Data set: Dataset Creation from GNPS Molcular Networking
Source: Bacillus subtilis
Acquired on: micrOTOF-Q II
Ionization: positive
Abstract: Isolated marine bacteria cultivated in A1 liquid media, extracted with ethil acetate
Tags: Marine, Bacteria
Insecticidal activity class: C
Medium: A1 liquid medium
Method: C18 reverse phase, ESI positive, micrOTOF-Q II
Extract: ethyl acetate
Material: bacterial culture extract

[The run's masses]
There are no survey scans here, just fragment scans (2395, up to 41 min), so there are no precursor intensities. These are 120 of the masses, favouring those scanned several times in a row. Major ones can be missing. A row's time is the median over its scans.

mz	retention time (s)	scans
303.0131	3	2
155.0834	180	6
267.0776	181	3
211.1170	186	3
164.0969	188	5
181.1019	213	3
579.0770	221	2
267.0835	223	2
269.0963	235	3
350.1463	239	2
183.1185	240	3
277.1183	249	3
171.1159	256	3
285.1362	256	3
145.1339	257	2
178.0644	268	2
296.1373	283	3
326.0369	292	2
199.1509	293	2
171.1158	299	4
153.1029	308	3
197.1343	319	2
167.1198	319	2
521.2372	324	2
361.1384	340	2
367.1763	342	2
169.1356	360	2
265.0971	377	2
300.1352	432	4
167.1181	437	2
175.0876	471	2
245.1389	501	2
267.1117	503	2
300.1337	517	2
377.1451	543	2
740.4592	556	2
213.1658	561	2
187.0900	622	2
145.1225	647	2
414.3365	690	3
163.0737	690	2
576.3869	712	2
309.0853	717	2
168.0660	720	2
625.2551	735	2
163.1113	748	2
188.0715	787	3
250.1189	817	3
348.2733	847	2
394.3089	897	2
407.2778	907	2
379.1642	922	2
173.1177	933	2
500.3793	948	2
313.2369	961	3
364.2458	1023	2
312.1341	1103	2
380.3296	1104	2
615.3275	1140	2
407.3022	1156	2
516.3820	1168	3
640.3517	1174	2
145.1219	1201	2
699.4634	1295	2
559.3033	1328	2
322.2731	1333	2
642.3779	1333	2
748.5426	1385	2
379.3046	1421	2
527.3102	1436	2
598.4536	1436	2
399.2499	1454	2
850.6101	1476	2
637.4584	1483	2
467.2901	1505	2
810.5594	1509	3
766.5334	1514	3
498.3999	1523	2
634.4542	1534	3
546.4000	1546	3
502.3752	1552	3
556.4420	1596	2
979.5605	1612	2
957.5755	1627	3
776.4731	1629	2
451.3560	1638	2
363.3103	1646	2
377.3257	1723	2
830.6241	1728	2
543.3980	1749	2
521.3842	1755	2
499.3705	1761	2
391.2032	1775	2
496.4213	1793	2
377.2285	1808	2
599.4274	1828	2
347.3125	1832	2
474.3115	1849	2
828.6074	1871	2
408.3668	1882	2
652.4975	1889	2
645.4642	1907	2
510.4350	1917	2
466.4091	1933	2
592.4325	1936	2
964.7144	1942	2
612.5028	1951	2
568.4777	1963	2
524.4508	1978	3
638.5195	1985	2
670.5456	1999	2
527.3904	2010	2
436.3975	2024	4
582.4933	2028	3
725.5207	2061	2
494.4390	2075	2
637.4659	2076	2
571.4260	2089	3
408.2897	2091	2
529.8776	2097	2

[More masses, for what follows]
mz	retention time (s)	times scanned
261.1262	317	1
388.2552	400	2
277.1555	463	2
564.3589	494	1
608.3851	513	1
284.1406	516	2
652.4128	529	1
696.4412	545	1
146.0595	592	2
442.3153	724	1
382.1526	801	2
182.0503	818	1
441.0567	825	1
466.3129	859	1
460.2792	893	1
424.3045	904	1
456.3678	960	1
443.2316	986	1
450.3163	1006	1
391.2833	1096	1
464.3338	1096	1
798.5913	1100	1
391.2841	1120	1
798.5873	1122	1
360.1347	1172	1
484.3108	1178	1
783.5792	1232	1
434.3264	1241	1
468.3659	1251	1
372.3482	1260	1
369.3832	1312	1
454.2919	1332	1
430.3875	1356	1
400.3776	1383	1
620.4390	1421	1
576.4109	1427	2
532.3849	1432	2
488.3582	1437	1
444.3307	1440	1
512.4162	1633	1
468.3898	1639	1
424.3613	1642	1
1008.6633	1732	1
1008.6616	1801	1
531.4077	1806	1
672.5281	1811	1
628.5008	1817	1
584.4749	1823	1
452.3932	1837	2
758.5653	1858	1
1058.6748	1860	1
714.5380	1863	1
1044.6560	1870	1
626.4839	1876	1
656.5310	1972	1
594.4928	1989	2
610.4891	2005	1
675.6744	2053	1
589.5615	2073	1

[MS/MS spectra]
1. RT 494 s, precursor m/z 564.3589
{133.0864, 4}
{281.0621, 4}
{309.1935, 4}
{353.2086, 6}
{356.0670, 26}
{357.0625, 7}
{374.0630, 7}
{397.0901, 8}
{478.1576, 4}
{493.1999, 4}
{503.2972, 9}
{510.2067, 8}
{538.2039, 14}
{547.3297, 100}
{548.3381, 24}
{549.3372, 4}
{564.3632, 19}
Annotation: Tentatively dodecaethylene glycol, OCCOCCOCCOCCOCCOCCOCCOCCOCCOCCOCCOCCO (C24H50O13, [M+NH4]+). A better scan would help confirm this.
Structure candidates for C24H50O13 [M+NH4]+, most likely first: dodecaethylene glycol, OCCOCCOCCOCCOCCOCCOCCOCCOCCOCCOCCOCCO: 0.70 | none of these: 0.30

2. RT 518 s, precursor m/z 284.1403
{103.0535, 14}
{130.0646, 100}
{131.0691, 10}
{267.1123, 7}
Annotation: Assigned ions: 130.0646 C9H8N+, 103.0535 C8H7+. Level 2: cyclo(L-Trp-L-Pro) | C16H17N3O2 | [M+H]+ | O=C1NC(Cc2c[nH]c3ccccc23)C(=O)N2CCCC12

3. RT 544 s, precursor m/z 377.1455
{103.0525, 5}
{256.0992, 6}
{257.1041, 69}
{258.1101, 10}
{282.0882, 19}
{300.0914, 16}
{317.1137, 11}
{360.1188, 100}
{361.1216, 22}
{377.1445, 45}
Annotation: [M+H]+ of C17H20N4O6, probably Riboflavin, Cc1cc2nc3c(=O)[nH]c(=O)nc-3n(CC(O)C(O)C(O)CO)c2cc1C. Class: Pteridines and derivatives.
Structure candidates for C17H20N4O6 [M+H]+, most likely first: Riboflavin, Cc1cc2nc3c(=O)[nH]c(=O)nc-3n(CC(O)C(O)C(O)CO)c2cc1C: 0.74 | Cc1cc(CC(O)C(O)C(O)CO)c2nc3[nH]c(=O)[nH]c(=O)c3nc2c1C: 0.05 | none of these: 0.21

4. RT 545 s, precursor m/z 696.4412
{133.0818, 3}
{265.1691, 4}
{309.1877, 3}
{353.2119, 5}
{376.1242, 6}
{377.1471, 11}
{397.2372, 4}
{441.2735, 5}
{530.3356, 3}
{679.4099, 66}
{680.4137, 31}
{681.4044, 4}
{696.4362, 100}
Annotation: Tentatively HO-PEG15-OH, OCCOCCOCCOCCOCCOCCOCCOCCOCCOCCOCCOCCOCCOCCOCCO (C30H62O16, [M+NH4]+).
Structure candidates for C30H62O16 [M+NH4]+, most likely first: HO-PEG15-OH, OCCOCCOCCOCCOCCOCCOCCOCCOCCOCCOCCOCCOCCOCCOCCO: 0.54 | none of these: 0.46

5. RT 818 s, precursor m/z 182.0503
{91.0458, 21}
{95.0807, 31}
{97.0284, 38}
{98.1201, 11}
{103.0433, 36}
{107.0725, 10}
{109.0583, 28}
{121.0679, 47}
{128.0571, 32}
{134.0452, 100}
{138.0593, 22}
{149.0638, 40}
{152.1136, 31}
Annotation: [M+H]+ of C6H7N5S, probably 6-Methylthioguanine, CSc1nc(N)nc2[nH]cnc12. Much of the strong signal is not assigned to this ion.

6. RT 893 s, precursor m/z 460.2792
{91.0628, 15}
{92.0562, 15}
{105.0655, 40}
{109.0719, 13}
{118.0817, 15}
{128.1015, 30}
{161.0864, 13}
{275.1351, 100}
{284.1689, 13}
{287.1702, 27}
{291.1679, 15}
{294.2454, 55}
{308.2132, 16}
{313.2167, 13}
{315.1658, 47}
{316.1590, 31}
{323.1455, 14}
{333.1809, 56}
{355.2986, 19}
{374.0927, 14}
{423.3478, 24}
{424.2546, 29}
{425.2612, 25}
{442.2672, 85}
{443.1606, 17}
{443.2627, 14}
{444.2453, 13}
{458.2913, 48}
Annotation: [M+H]+ of C25H37N3O5, probably BW A868C, O=C(O)CCCCCCC1C(=O)N(Cc2ccccc2)C(=O)N1NCC(O)C1CCCCC1.
Structure candidates for C25H37N3O5 [M+H]+, most likely first: BW A868C, O=C(O)CCCCCCC1C(=O)N(Cc2ccccc2)C(=O)N1NCC(O)C1CCCCC1: 0.72 | none of these: 0.28

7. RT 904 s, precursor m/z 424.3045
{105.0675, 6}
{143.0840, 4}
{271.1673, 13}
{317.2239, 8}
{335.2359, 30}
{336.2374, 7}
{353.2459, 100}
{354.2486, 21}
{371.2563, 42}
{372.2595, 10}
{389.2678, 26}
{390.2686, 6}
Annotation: Likely 7-Ketodeoxycholic acid, CC(CCC(=O)O)C1CCC2C3C(=O)CC4CC(O)CCC4(C)C3CC(O)C12C or a close isomer (C24H38O5, [M+NH4]+). Class: Steroids and steroid derivatives.
Structure candidates for C24H38O5 [M+NH4]+, most likely first: 7-Ketodeoxycholic acid, CC(CCC(=O)O)C1CCC2C3C(=O)CC4CC(O)CCC4(C)C3CC(O)C12C: 0.47 | none of these: 0.53

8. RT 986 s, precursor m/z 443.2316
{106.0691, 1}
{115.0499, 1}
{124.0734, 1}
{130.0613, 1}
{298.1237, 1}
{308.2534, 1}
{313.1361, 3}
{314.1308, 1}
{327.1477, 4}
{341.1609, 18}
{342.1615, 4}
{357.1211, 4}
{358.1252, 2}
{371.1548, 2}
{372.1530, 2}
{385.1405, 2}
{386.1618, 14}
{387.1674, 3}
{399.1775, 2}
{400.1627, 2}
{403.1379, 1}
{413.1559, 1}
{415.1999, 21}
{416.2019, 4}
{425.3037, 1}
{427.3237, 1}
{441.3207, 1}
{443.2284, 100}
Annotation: C28H30N2O3, [M+H]+: Rhodamine 6g or an isomer (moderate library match). CCN=c1cc2oc3cc(NCC)c(C)cc3c(-c3ccccc3C(=O)OCC)c-2cc1C

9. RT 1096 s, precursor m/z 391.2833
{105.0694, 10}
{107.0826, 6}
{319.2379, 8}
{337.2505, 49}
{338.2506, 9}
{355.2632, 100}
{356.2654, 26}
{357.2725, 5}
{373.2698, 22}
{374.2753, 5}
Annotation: Likely cholic acid, CC(CCC(=O)O)C1CCC2C3C(O)CC4CC(O)CCC4(C)C3CC(O)C12C or a close isomer (C24H40O5, [M+H-H2O]+).

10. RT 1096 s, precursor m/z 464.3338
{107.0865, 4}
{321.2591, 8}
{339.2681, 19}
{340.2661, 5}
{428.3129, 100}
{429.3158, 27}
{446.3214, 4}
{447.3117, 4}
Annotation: Fragment formulas: 428.3129 C27H42NO3+, 339.2681 C24H35O+. Likely CC(CCC(=O)NCCC(=O)O)C1CCC2C3CCC4CC(O)CCC4(C)C3CC(O)C12C or a close isomer (C27H45NO5, [M+H]+).

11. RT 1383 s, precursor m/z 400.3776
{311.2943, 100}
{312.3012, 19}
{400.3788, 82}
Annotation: Tentatively 2-hydroxyethyl-dimethyl-(2-octadecanoyloxyethyl)azanium, CCCCCCCCCCCCCCCCCC(=O)OCC[N+](C)(C)CCO or a related isomer (C24H50NO3, [M]+).

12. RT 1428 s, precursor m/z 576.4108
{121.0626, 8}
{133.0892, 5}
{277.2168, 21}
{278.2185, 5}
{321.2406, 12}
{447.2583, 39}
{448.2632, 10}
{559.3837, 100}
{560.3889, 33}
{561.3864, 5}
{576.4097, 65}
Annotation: Tentatively Anapoe-X-114, CC(C)(C)CC(C)(C)c1ccc(OCCOCCOCCOCCOCCOCCOCCOCCO)cc1 (C30H54O9, [M+NH4]+).
Structure candidates for C30H54O9 [M+NH4]+, most likely first: Anapoe-X-114, CC(C)(C)CC(C)(C)c1ccc(OCCOCCOCCOCCOCCOCCOCCOCCO)cc1: 0.63 | none of these: 0.37

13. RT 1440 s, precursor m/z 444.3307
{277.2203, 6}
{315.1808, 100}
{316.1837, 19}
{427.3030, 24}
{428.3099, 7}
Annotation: [M+NH4]+ of C24H42O6, probably CC(C)(C)CC(C)(C)c1ccc(OCCOCCOCCOCCOCCO)cc1.
Structure candidates for C24H42O6 [M+NH4]+, most likely first: CC(C)(C)CC(C)(C)c1ccc(OCCOCCOCCOCCOCCO)cc1: 0.73 | none of these: 0.27

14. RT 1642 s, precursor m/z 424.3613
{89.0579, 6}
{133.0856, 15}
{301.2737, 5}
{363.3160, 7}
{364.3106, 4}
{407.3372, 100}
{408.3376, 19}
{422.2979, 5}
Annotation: Tentatively Laureth-5, CCCCCCCCCCCCOCCOCCOCCOCCOCCO or a related isomer (C22H46O6, [M+NH4]+).

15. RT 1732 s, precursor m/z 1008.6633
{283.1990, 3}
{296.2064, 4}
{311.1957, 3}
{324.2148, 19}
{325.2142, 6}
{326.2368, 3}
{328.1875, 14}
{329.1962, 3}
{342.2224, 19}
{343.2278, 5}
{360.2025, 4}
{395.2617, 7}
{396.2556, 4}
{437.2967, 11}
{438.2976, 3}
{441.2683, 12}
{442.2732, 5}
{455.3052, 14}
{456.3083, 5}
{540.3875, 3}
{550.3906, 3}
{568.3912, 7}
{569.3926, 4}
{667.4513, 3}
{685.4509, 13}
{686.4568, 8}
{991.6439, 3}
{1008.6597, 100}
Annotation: Tentatively CC(C)CCCCCCCCC1CC(=O)NC(CCC(=O)O)C(=O)NC(CC(C)C)C(=O)NC(CC(C)C)C(=O)NC(C(C)C)C(=O)NC(CC(=O)O)C(=O)NC(CC(C)C)C(=O)NC(C(C)C)C(=O)O1 or a related isomer (C51H89N7O13, [M+H]+).

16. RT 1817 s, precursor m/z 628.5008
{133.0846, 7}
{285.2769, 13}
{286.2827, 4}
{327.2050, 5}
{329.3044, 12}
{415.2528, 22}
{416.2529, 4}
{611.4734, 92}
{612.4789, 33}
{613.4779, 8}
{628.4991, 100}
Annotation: Assigned ions: 611.4734 C32H67O10+, 415.2528 C18H39O10+, 285.2769 C18H37O2+. Tentatively CCCCCCCCCCCCCCOCCOCCOCCOCCOCCOCCOCCOCCOCCO or a related isomer (C32H66O10, [M+NH4]+). Class: Organooxygen compounds.

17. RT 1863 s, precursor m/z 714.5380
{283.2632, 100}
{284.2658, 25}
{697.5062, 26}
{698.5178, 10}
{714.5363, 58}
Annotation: Likely CCCCCCCCCCCCCCCC(=O)OCCOCCOCCOCCOCCOCCOCCOCCOCCOCCO or a close isomer (C36H72O12, [M+NH4]+).

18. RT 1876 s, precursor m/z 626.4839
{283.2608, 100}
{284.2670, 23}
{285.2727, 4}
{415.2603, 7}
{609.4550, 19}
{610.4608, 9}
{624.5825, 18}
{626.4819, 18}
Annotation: Likely CCCCCCCCCCCCCCCC(=O)OCCOCCOCCOCCOCCOCCOCCOCCO or a close isomer (C32H64O10, [M+NH4]+).

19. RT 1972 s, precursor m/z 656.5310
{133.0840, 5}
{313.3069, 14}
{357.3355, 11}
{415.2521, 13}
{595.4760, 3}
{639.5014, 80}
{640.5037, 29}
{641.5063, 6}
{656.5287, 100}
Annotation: Tentatively CCCCCCCCCCCCCCCCOCCOCCOCCOCCOCCOCCOCCOCCOCCO or a related isomer (C34H70O10, [M+NH4]+).

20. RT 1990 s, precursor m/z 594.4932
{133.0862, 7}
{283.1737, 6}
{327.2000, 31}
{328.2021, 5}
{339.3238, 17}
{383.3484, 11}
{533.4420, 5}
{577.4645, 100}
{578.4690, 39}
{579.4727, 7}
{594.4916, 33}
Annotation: Tentatively CCCCCCCCC=CCCCCCCCCOCCOCCOCCOCCOCCOCCOCCO or a related isomer (C32H64O8, [M+NH4]+).

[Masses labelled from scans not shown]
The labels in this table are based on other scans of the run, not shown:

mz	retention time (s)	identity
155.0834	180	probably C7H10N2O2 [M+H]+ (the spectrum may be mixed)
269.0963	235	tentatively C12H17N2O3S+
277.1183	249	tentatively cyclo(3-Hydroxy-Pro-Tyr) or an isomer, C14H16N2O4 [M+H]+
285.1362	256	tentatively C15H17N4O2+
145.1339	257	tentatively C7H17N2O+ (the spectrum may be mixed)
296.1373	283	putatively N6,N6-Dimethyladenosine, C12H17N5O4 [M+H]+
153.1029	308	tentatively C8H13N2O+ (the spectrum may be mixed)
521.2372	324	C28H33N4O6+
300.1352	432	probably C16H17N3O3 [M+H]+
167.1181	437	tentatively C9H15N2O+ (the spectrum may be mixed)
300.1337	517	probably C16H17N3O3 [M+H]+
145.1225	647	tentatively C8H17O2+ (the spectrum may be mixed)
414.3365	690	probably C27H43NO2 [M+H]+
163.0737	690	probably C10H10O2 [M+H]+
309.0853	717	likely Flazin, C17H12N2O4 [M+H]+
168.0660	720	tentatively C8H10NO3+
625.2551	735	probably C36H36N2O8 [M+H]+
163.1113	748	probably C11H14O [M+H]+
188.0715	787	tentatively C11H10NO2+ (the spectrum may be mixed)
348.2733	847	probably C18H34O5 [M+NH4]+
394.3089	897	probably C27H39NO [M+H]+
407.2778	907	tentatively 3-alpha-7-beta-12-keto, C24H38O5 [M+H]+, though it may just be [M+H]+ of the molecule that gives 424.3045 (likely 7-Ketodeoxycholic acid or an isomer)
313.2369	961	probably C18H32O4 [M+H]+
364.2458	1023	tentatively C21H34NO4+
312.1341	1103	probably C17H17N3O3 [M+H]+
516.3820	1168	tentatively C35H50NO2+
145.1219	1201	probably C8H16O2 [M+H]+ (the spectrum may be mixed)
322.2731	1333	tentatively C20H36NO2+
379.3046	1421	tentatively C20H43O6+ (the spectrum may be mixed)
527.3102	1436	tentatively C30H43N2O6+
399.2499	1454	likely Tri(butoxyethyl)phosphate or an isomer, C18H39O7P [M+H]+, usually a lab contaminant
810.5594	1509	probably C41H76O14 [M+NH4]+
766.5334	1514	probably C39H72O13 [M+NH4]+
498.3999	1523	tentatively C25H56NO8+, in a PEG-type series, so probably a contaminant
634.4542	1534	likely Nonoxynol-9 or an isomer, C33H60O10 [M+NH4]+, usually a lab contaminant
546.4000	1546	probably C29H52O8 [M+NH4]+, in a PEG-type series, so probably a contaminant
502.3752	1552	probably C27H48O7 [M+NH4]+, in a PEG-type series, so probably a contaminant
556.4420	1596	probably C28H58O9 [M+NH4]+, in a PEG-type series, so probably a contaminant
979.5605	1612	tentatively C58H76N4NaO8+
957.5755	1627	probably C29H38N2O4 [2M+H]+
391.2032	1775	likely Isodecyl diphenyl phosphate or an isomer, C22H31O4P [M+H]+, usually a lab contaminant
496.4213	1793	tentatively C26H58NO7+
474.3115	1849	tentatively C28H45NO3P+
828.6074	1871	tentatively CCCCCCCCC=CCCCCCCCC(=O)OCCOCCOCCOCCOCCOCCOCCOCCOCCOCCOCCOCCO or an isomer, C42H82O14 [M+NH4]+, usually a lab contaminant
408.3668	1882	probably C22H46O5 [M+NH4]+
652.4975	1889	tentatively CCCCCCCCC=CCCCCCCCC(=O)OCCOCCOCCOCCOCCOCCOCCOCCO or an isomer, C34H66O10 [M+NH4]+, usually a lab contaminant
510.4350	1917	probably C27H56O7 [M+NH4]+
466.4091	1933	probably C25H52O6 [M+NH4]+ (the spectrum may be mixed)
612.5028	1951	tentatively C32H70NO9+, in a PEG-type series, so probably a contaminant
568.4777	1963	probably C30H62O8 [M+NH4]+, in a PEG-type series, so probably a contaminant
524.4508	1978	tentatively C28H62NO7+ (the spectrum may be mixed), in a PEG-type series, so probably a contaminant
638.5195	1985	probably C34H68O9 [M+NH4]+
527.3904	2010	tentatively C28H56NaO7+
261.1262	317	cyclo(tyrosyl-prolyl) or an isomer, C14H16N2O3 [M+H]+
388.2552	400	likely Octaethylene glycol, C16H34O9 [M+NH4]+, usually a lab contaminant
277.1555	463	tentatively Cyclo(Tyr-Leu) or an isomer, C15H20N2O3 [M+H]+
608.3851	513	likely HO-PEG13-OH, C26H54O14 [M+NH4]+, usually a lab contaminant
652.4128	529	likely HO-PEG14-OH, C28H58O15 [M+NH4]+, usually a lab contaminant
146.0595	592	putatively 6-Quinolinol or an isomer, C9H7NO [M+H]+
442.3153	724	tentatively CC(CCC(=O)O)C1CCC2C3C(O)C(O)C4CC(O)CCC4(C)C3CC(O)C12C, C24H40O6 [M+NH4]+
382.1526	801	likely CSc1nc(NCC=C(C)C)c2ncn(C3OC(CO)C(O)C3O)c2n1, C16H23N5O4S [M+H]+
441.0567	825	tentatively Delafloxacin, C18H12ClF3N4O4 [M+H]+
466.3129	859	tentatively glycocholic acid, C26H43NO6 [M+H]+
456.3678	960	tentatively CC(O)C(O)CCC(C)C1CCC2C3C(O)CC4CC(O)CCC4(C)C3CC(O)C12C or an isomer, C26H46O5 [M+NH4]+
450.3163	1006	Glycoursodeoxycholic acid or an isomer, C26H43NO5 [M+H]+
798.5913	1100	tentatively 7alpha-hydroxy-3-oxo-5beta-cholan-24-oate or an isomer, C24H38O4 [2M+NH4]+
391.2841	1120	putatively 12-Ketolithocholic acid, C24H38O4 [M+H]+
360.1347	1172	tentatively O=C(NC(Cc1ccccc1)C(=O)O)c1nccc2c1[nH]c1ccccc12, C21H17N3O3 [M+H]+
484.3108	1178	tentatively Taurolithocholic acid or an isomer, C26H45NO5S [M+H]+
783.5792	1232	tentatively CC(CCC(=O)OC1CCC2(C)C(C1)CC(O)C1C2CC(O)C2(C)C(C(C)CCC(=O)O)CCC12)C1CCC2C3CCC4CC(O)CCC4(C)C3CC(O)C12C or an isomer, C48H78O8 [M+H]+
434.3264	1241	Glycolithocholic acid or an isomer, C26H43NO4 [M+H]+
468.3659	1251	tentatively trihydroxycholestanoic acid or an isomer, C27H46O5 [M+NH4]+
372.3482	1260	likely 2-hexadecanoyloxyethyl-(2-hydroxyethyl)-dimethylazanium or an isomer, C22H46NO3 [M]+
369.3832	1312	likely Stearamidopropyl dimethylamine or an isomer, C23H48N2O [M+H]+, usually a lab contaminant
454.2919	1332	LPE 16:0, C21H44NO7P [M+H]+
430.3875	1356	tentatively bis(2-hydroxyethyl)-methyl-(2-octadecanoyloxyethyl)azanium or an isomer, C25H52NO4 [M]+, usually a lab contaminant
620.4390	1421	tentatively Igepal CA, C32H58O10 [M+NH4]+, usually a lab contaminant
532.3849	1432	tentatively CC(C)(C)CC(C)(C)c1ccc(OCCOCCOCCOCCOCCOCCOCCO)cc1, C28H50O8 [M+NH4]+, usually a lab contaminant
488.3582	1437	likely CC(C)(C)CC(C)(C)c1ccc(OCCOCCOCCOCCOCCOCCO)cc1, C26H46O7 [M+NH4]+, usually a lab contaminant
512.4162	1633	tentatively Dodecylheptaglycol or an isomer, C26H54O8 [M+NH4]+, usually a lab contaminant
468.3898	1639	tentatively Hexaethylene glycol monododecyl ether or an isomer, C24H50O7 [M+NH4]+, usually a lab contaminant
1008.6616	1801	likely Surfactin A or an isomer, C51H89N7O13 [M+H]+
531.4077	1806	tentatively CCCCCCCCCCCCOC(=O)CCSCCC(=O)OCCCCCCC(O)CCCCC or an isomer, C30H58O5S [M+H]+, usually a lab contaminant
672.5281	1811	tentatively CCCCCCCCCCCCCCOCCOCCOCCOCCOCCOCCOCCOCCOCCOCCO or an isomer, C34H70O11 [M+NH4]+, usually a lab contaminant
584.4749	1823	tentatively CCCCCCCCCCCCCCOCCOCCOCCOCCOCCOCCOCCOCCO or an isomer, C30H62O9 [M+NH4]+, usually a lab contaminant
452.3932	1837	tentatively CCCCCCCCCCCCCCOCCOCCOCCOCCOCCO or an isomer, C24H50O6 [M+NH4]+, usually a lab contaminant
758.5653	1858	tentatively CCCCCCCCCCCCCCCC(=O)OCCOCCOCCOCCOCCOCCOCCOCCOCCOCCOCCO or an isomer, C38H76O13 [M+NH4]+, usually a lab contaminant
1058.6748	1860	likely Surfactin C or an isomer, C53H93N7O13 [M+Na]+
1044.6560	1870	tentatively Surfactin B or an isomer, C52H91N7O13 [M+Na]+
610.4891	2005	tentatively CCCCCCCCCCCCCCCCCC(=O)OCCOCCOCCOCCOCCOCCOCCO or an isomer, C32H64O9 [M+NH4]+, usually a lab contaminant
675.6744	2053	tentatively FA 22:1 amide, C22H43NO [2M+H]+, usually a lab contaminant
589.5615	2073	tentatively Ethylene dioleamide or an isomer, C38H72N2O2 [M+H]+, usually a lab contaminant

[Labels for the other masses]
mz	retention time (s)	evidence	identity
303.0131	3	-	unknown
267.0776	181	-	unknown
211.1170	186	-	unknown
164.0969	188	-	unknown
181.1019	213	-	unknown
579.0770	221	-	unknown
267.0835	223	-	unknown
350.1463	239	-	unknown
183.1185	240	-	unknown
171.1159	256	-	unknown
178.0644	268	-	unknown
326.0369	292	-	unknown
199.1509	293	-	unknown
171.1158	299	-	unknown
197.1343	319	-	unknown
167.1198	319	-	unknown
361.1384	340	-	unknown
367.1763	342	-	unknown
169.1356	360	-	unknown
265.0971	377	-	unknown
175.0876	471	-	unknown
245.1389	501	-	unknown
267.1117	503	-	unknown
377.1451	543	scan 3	likely Riboflavin, C17H20N4O6 [M+H]+
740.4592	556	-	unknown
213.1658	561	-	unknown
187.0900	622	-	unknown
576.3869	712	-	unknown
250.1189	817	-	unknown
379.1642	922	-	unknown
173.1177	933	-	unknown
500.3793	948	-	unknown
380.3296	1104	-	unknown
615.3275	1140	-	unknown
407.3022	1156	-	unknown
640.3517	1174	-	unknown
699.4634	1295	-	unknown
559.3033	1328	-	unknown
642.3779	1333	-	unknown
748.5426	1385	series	likely a PEG-type polymer or detergent, one of a series 44.026 Da apart in neutral mass
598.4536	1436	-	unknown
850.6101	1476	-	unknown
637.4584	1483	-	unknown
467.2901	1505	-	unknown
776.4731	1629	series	likely a PEG-type polymer or detergent, one of a series 44.026 Da apart in neutral mass
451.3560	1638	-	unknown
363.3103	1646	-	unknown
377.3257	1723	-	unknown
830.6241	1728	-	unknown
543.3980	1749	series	likely a PEG-type polymer or detergent, one of a series 44.026 Da apart in neutral mass
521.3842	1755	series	likely a PEG-type polymer or detergent, one of a series 44.026 Da apart in neutral mass
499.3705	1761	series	likely a PEG-type polymer or detergent, one of a series 44.026 Da apart in neutral mass
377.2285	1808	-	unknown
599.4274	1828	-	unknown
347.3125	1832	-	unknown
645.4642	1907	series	likely a PEG-type polymer or detergent, one of a series 44.026 Da apart in neutral mass
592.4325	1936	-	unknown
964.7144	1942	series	likely a PEG-type polymer or detergent, one of a series 44.026 Da apart in neutral mass
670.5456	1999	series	likely a PEG-type polymer or detergent, one of a series 44.026 Da apart in neutral mass
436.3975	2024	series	likely a PEG-type polymer or detergent, one of a series 44.026 Da apart in neutral mass
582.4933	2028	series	likely a PEG-type polymer or detergent, one of a series 44.026 Da apart in neutral mass
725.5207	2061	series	likely a PEG-type polymer or detergent, one of a series 44.026 Da apart in neutral mass
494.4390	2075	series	likely a PEG-type polymer or detergent, one of a series 44.026 Da apart in neutral mass
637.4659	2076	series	likely a PEG-type polymer or detergent, one of a series 44.026 Da apart in neutral mass
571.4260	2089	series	likely a PEG-type polymer or detergent, one of a series 44.026 Da apart in neutral mass
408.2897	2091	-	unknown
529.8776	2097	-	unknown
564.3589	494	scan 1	tentatively dodecaethylene glycol, C24H50O13 [M+NH4]+, usually a lab contaminant
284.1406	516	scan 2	putatively cyclo(L-Trp-L-Pro), C16H17N3O2 [M+H]+
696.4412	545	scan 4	tentatively HO-PEG15-OH, C30H62O16 [M+NH4]+, usually a lab contaminant
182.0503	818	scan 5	likely 6-Methylthioguanine, C6H7N5S [M+H]+ (the spectrum may be mixed)
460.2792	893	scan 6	likely BW A868C, C25H37N3O5 [M+H]+
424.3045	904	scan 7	likely 7-Ketodeoxycholic acid or an isomer, C24H38O5 [M+NH4]+
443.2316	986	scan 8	tentatively Rhodamine 6g or an isomer, C28H30N2O3 [M+H]+, usually a lab contaminant
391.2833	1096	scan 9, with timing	likely cholic acid or an isomer, C24H40O5 [M+H-H2O]+, though it may just be [M+H]+ of the molecule that gives 798.5913 (tentatively 7alpha-hydroxy-3-oxo-5beta-cholan-24-oate or an isomer)
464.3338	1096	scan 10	likely CC(CCC(=O)NCCC(=O)O)C1CCC2C3CCC4CC(O)CCC4(C)C3CC(O)C12C or an isomer, C27H45NO5 [M+H]+
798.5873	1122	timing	probably [2M+NH4]+ of the molecule that gives 391.2841 (putatively 12-Ketolithocholic acid)
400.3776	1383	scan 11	tentatively 2-hydroxyethyl-dimethyl-(2-octadecanoyloxyethyl)azanium or an isomer, C24H50NO3 [M]+, usually a lab contaminant
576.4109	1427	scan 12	tentatively Anapoe-X-114, C30H54O9 [M+NH4]+, usually a lab contaminant
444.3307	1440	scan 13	likely CC(C)(C)CC(C)(C)c1ccc(OCCOCCOCCOCCOCCO)cc1, C24H42O6 [M+NH4]+, usually a lab contaminant
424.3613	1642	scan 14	tentatively Laureth-5 or an isomer, C22H46O6 [M+NH4]+, usually a lab contaminant
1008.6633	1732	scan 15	tentatively CC(C)CCCCCCCCC1CC(=O)NC(CCC(=O)O)C(=O)NC(CC(C)C)C(=O)NC(CC(C)C)C(=O)NC(C(C)C)C(=O)NC(CC(=O)O)C(=O)NC(CC(C)C)C(=O)NC(C(C)C)C(=O)O1 or an isomer, C51H89N7O13 [M+H]+
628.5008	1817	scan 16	tentatively CCCCCCCCCCCCCCOCCOCCOCCOCCOCCOCCOCCOCCOCCO or an isomer, C32H66O10 [M+NH4]+, usually a lab contaminant
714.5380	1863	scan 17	likely CCCCCCCCCCCCCCCC(=O)OCCOCCOCCOCCOCCOCCOCCOCCOCCOCCO or an isomer, C36H72O12 [M+NH4]+, usually a lab contaminant
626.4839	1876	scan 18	likely CCCCCCCCCCCCCCCC(=O)OCCOCCOCCOCCOCCOCCOCCOCCO or an isomer, C32H64O10 [M+NH4]+, usually a lab contaminant
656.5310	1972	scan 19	tentatively CCCCCCCCCCCCCCCCOCCOCCOCCOCCOCCOCCOCCOCCOCCO or an isomer, C34H70O10 [M+NH4]+, usually a lab contaminant
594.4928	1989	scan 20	tentatively CCCCCCCCC=CCCCCCCCCOCCOCCOCCOCCOCCOCCOCCO or an isomer, C32H64O8 [M+NH4]+, usually a lab contaminant

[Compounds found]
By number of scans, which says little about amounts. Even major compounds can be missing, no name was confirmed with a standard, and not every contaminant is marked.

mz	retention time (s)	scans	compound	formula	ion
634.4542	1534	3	likely Nonoxynol-9 or an isomer, usually a lab contaminant	C33H60O10	[M+NH4]+
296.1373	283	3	putatively N6,N6-Dimethyladenosine	C12H17N5O4	[M+H]+
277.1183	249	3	tentatively cyclo(3-Hydroxy-Pro-Tyr) or an isomer	C14H16N2O4	[M+H]+
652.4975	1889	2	tentatively CCCCCCCCC=CCCCCCCCC(=O)OCCOCCOCCOCCOCCOCCOCCOCCO or an isomer, usually a lab contaminant	C34H66O10	[M+NH4]+
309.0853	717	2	likely Flazin	C17H12N2O4	[M+H]+
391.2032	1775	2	likely Isodecyl diphenyl phosphate or an isomer, usually a lab contaminant	C22H31O4P	[M+H]+
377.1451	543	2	likely Riboflavin	C17H20N4O6	[M+H]+
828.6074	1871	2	tentatively CCCCCCCCC=CCCCCCCCC(=O)OCCOCCOCCOCCOCCOCCOCCOCCOCCOCCOCCOCCO or an isomer, usually a lab contaminant	C42H82O14	[M+NH4]+
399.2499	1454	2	likely Tri(butoxyethyl)phosphate or an isomer, usually a lab contaminant	C18H39O7P	[M+H]+
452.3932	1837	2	tentatively CCCCCCCCCCCCCCOCCOCCOCCOCCOCCO or an isomer, usually a lab contaminant	C24H50O6	[M+NH4]+
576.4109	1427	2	tentatively Anapoe-X-114, usually a lab contaminant	C30H54O9	[M+NH4]+
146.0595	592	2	putatively 6-Quinolinol or an isomer	C9H7NO	[M+H]+
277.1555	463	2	tentatively Cyclo(Tyr-Leu) or an isomer	C15H20N2O3	[M+H]+
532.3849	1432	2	tentatively CC(C)(C)CC(C)(C)c1ccc(OCCOCCOCCOCCOCCOCCOCCO)cc1, usually a lab contaminant	C28H50O8	[M+NH4]+
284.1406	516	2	putatively cyclo(L-Trp-L-Pro)	C16H17N3O2	[M+H]+
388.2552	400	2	likely Octaethylene glycol, usually a lab contaminant	C16H34O9	[M+NH4]+
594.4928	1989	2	tentatively CCCCCCCCC=CCCCCCCCCOCCOCCOCCOCCOCCOCCOCCO or an isomer, usually a lab contaminant	C32H64O8	[M+NH4]+
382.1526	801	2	likely CSc1nc(NCC=C(C)C)c2ncn(C3OC(CO)C(O)C3O)c2n1	C16H23N5O4S	[M+H]+
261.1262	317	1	cyclo(tyrosyl-prolyl) or an isomer	C14H16N2O3	[M+H]+
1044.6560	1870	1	tentatively Surfactin B or an isomer	C52H91N7O13	[M+Na]+
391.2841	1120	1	putatively 12-Ketolithocholic acid	C24H38O4	[M+H]+
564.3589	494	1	tentatively dodecaethylene glycol, usually a lab contaminant	C24H50O13	[M+NH4]+
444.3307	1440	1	likely CC(C)(C)CC(C)(C)c1ccc(OCCOCCOCCOCCOCCO)cc1, usually a lab contaminant	C24H42O6	[M+NH4]+
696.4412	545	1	tentatively HO-PEG15-OH, usually a lab contaminant	C30H62O16	[M+NH4]+
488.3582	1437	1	likely CC(C)(C)CC(C)(C)c1ccc(OCCOCCOCCOCCOCCOCCO)cc1, usually a lab contaminant	C26H46O7	[M+NH4]+
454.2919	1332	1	LPE 16:0	C21H44NO7P	[M+H]+
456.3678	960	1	tentatively CC(O)C(O)CCC(C)C1CCC2C3C(O)CC4CC(O)CCC4(C)C3CC(O)C12C or an isomer	C26H46O5	[M+NH4]+
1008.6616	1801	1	likely Surfactin A or an isomer	C51H89N7O13	[M+H]+
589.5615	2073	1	tentatively Ethylene dioleamide or an isomer, usually a lab contaminant	C38H72N2O2	[M+H]+
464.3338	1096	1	likely CC(CCC(=O)NCCC(=O)O)C1CCC2C3CCC4CC(O)CCC4(C)C3CC(O)C12C or an isomer	C27H45NO5	[M+H]+
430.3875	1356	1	tentatively bis(2-hydroxyethyl)-methyl-(2-octadecanoyloxyethyl)azanium or an isomer, usually a lab contaminant	C25H52NO4	[M]+
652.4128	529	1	likely HO-PEG14-OH, usually a lab contaminant	C28H58O15	[M+NH4]+
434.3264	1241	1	Glycolithocholic acid or an isomer	C26H43NO4	[M+H]+
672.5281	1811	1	tentatively CCCCCCCCCCCCCCOCCOCCOCCOCCOCCOCCOCCOCCOCCOCCO or an isomer, usually a lab contaminant	C34H70O11	[M+NH4]+
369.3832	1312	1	likely Stearamidopropyl dimethylamine or an isomer, usually a lab contaminant	C23H48N2O	[M+H]+
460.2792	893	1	likely BW A868C	C25H37N3O5	[M+H]+
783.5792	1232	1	tentatively CC(CCC(=O)OC1CCC2(C)C(C1)CC(O)C1C2CC(O)C2(C)C(C(C)CCC(=O)O)CCC12)C1CCC2C3CCC4CC(O)CCC4(C)C3CC(O)C12C or an isomer	C48H78O8	[M+H]+
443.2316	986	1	tentatively Rhodamine 6g or an isomer, usually a lab contaminant	C28H30N2O3	[M+H]+
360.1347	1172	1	tentatively O=C(NC(Cc1ccccc1)C(=O)O)c1nccc2c1[nH]c1ccccc12	C21H17N3O3	[M+H]+
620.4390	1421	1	tentatively Igepal CA, usually a lab contaminant	C32H58O10	[M+NH4]+
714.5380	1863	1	likely CCCCCCCCCCCCCCCC(=O)OCCOCCOCCOCCOCCOCCOCCOCCOCCOCCO or an isomer, usually a lab contaminant	C36H72O12	[M+NH4]+
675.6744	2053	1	tentatively FA 22:1 amide, usually a lab contaminant	C22H43NO	[2M+H]+
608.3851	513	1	likely HO-PEG13-OH, usually a lab contaminant	C26H54O14	[M+NH4]+
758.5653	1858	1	tentatively CCCCCCCCCCCCCCCC(=O)OCCOCCOCCOCCOCCOCCOCCOCCOCCOCCOCCO or an isomer, usually a lab contaminant	C38H76O13	[M+NH4]+
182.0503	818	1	likely 6-Methylthioguanine (the spectrum may be mixed)	C6H7N5S	[M+H]+
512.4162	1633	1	tentatively Dodecylheptaglycol or an isomer, usually a lab contaminant	C26H54O8	[M+NH4]+
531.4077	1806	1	tentatively CCCCCCCCCCCCOC(=O)CCSCCC(=O)OCCCCCCC(O)CCCCC or an isomer, usually a lab contaminant	C30H58O5S	[M+H]+
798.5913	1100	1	tentatively 7alpha-hydroxy-3-oxo-5beta-cholan-24-oate or an isomer	C24H38O4	[2M+NH4]+
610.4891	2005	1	tentatively CCCCCCCCCCCCCCCCCC(=O)OCCOCCOCCOCCOCCOCCOCCO or an isomer, usually a lab contaminant	C32H64O9	[M+NH4]+
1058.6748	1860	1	likely Surfactin C or an isomer	C53H93N7O13	[M+Na]+
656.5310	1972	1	tentatively CCCCCCCCCCCCCCCCOCCOCCOCCOCCOCCOCCOCCOCCOCCO or an isomer, usually a lab contaminant	C34H70O10	[M+NH4]+
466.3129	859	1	tentatively glycocholic acid	C26H43NO6	[M+H]+
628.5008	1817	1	tentatively CCCCCCCCCCCCCCOCCOCCOCCOCCOCCOCCOCCOCCOCCO or an isomer, usually a lab contaminant	C32H66O10	[M+NH4]+
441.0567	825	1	tentatively Delafloxacin	C18H12ClF3N4O4	[M+H]+
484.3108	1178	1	tentatively Taurolithocholic acid or an isomer	C26H45NO5S	[M+H]+
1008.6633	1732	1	tentatively CC(C)CCCCCCCCC1CC(=O)NC(CCC(=O)O)C(=O)NC(CC(C)C)C(=O)NC(CC(C)C)C(=O)NC(C(C)C)C(=O)NC(CC(=O)O)C(=O)NC(CC(C)C)C(=O)NC(C(C)C)C(=O)O1 or an isomer	C51H89N7O13	[M+H]+
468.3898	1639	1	tentatively Hexaethylene glycol monododecyl ether or an isomer, usually a lab contaminant	C24H50O7	[M+NH4]+
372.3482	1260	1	likely 2-hexadecanoyloxyethyl-(2-hydroxyethyl)-dimethylazanium or an isomer	C22H46NO3	[M]+
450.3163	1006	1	Glycoursodeoxycholic acid or an isomer	C26H43NO5	[M+H]+
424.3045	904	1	likely 7-Ketodeoxycholic acid or an isomer	C24H38O5	[M+NH4]+
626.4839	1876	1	likely CCCCCCCCCCCCCCCC(=O)OCCOCCOCCOCCOCCOCCOCCOCCO or an isomer, usually a lab contaminant	C32H64O10	[M+NH4]+
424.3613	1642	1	tentatively Laureth-5 or an isomer, usually a lab contaminant	C22H46O6	[M+NH4]+
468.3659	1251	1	tentatively trihydroxycholestanoic acid or an isomer	C27H46O5	[M+NH4]+
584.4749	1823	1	tentatively CCCCCCCCCCCCCCOCCOCCOCCOCCOCCOCCOCCOCCO or an isomer, usually a lab contaminant	C30H62O9	[M+NH4]+
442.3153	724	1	tentatively CC(CCC(=O)O)C1CCC2C3C(O)C(O)C4CC(O)CCC4(C)C3CC(O)C12C	C24H40O6	[M+NH4]+
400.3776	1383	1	tentatively 2-hydroxyethyl-dimethyl-(2-octadecanoyloxyethyl)azanium or an isomer, usually a lab contaminant	C24H50NO3	[M]+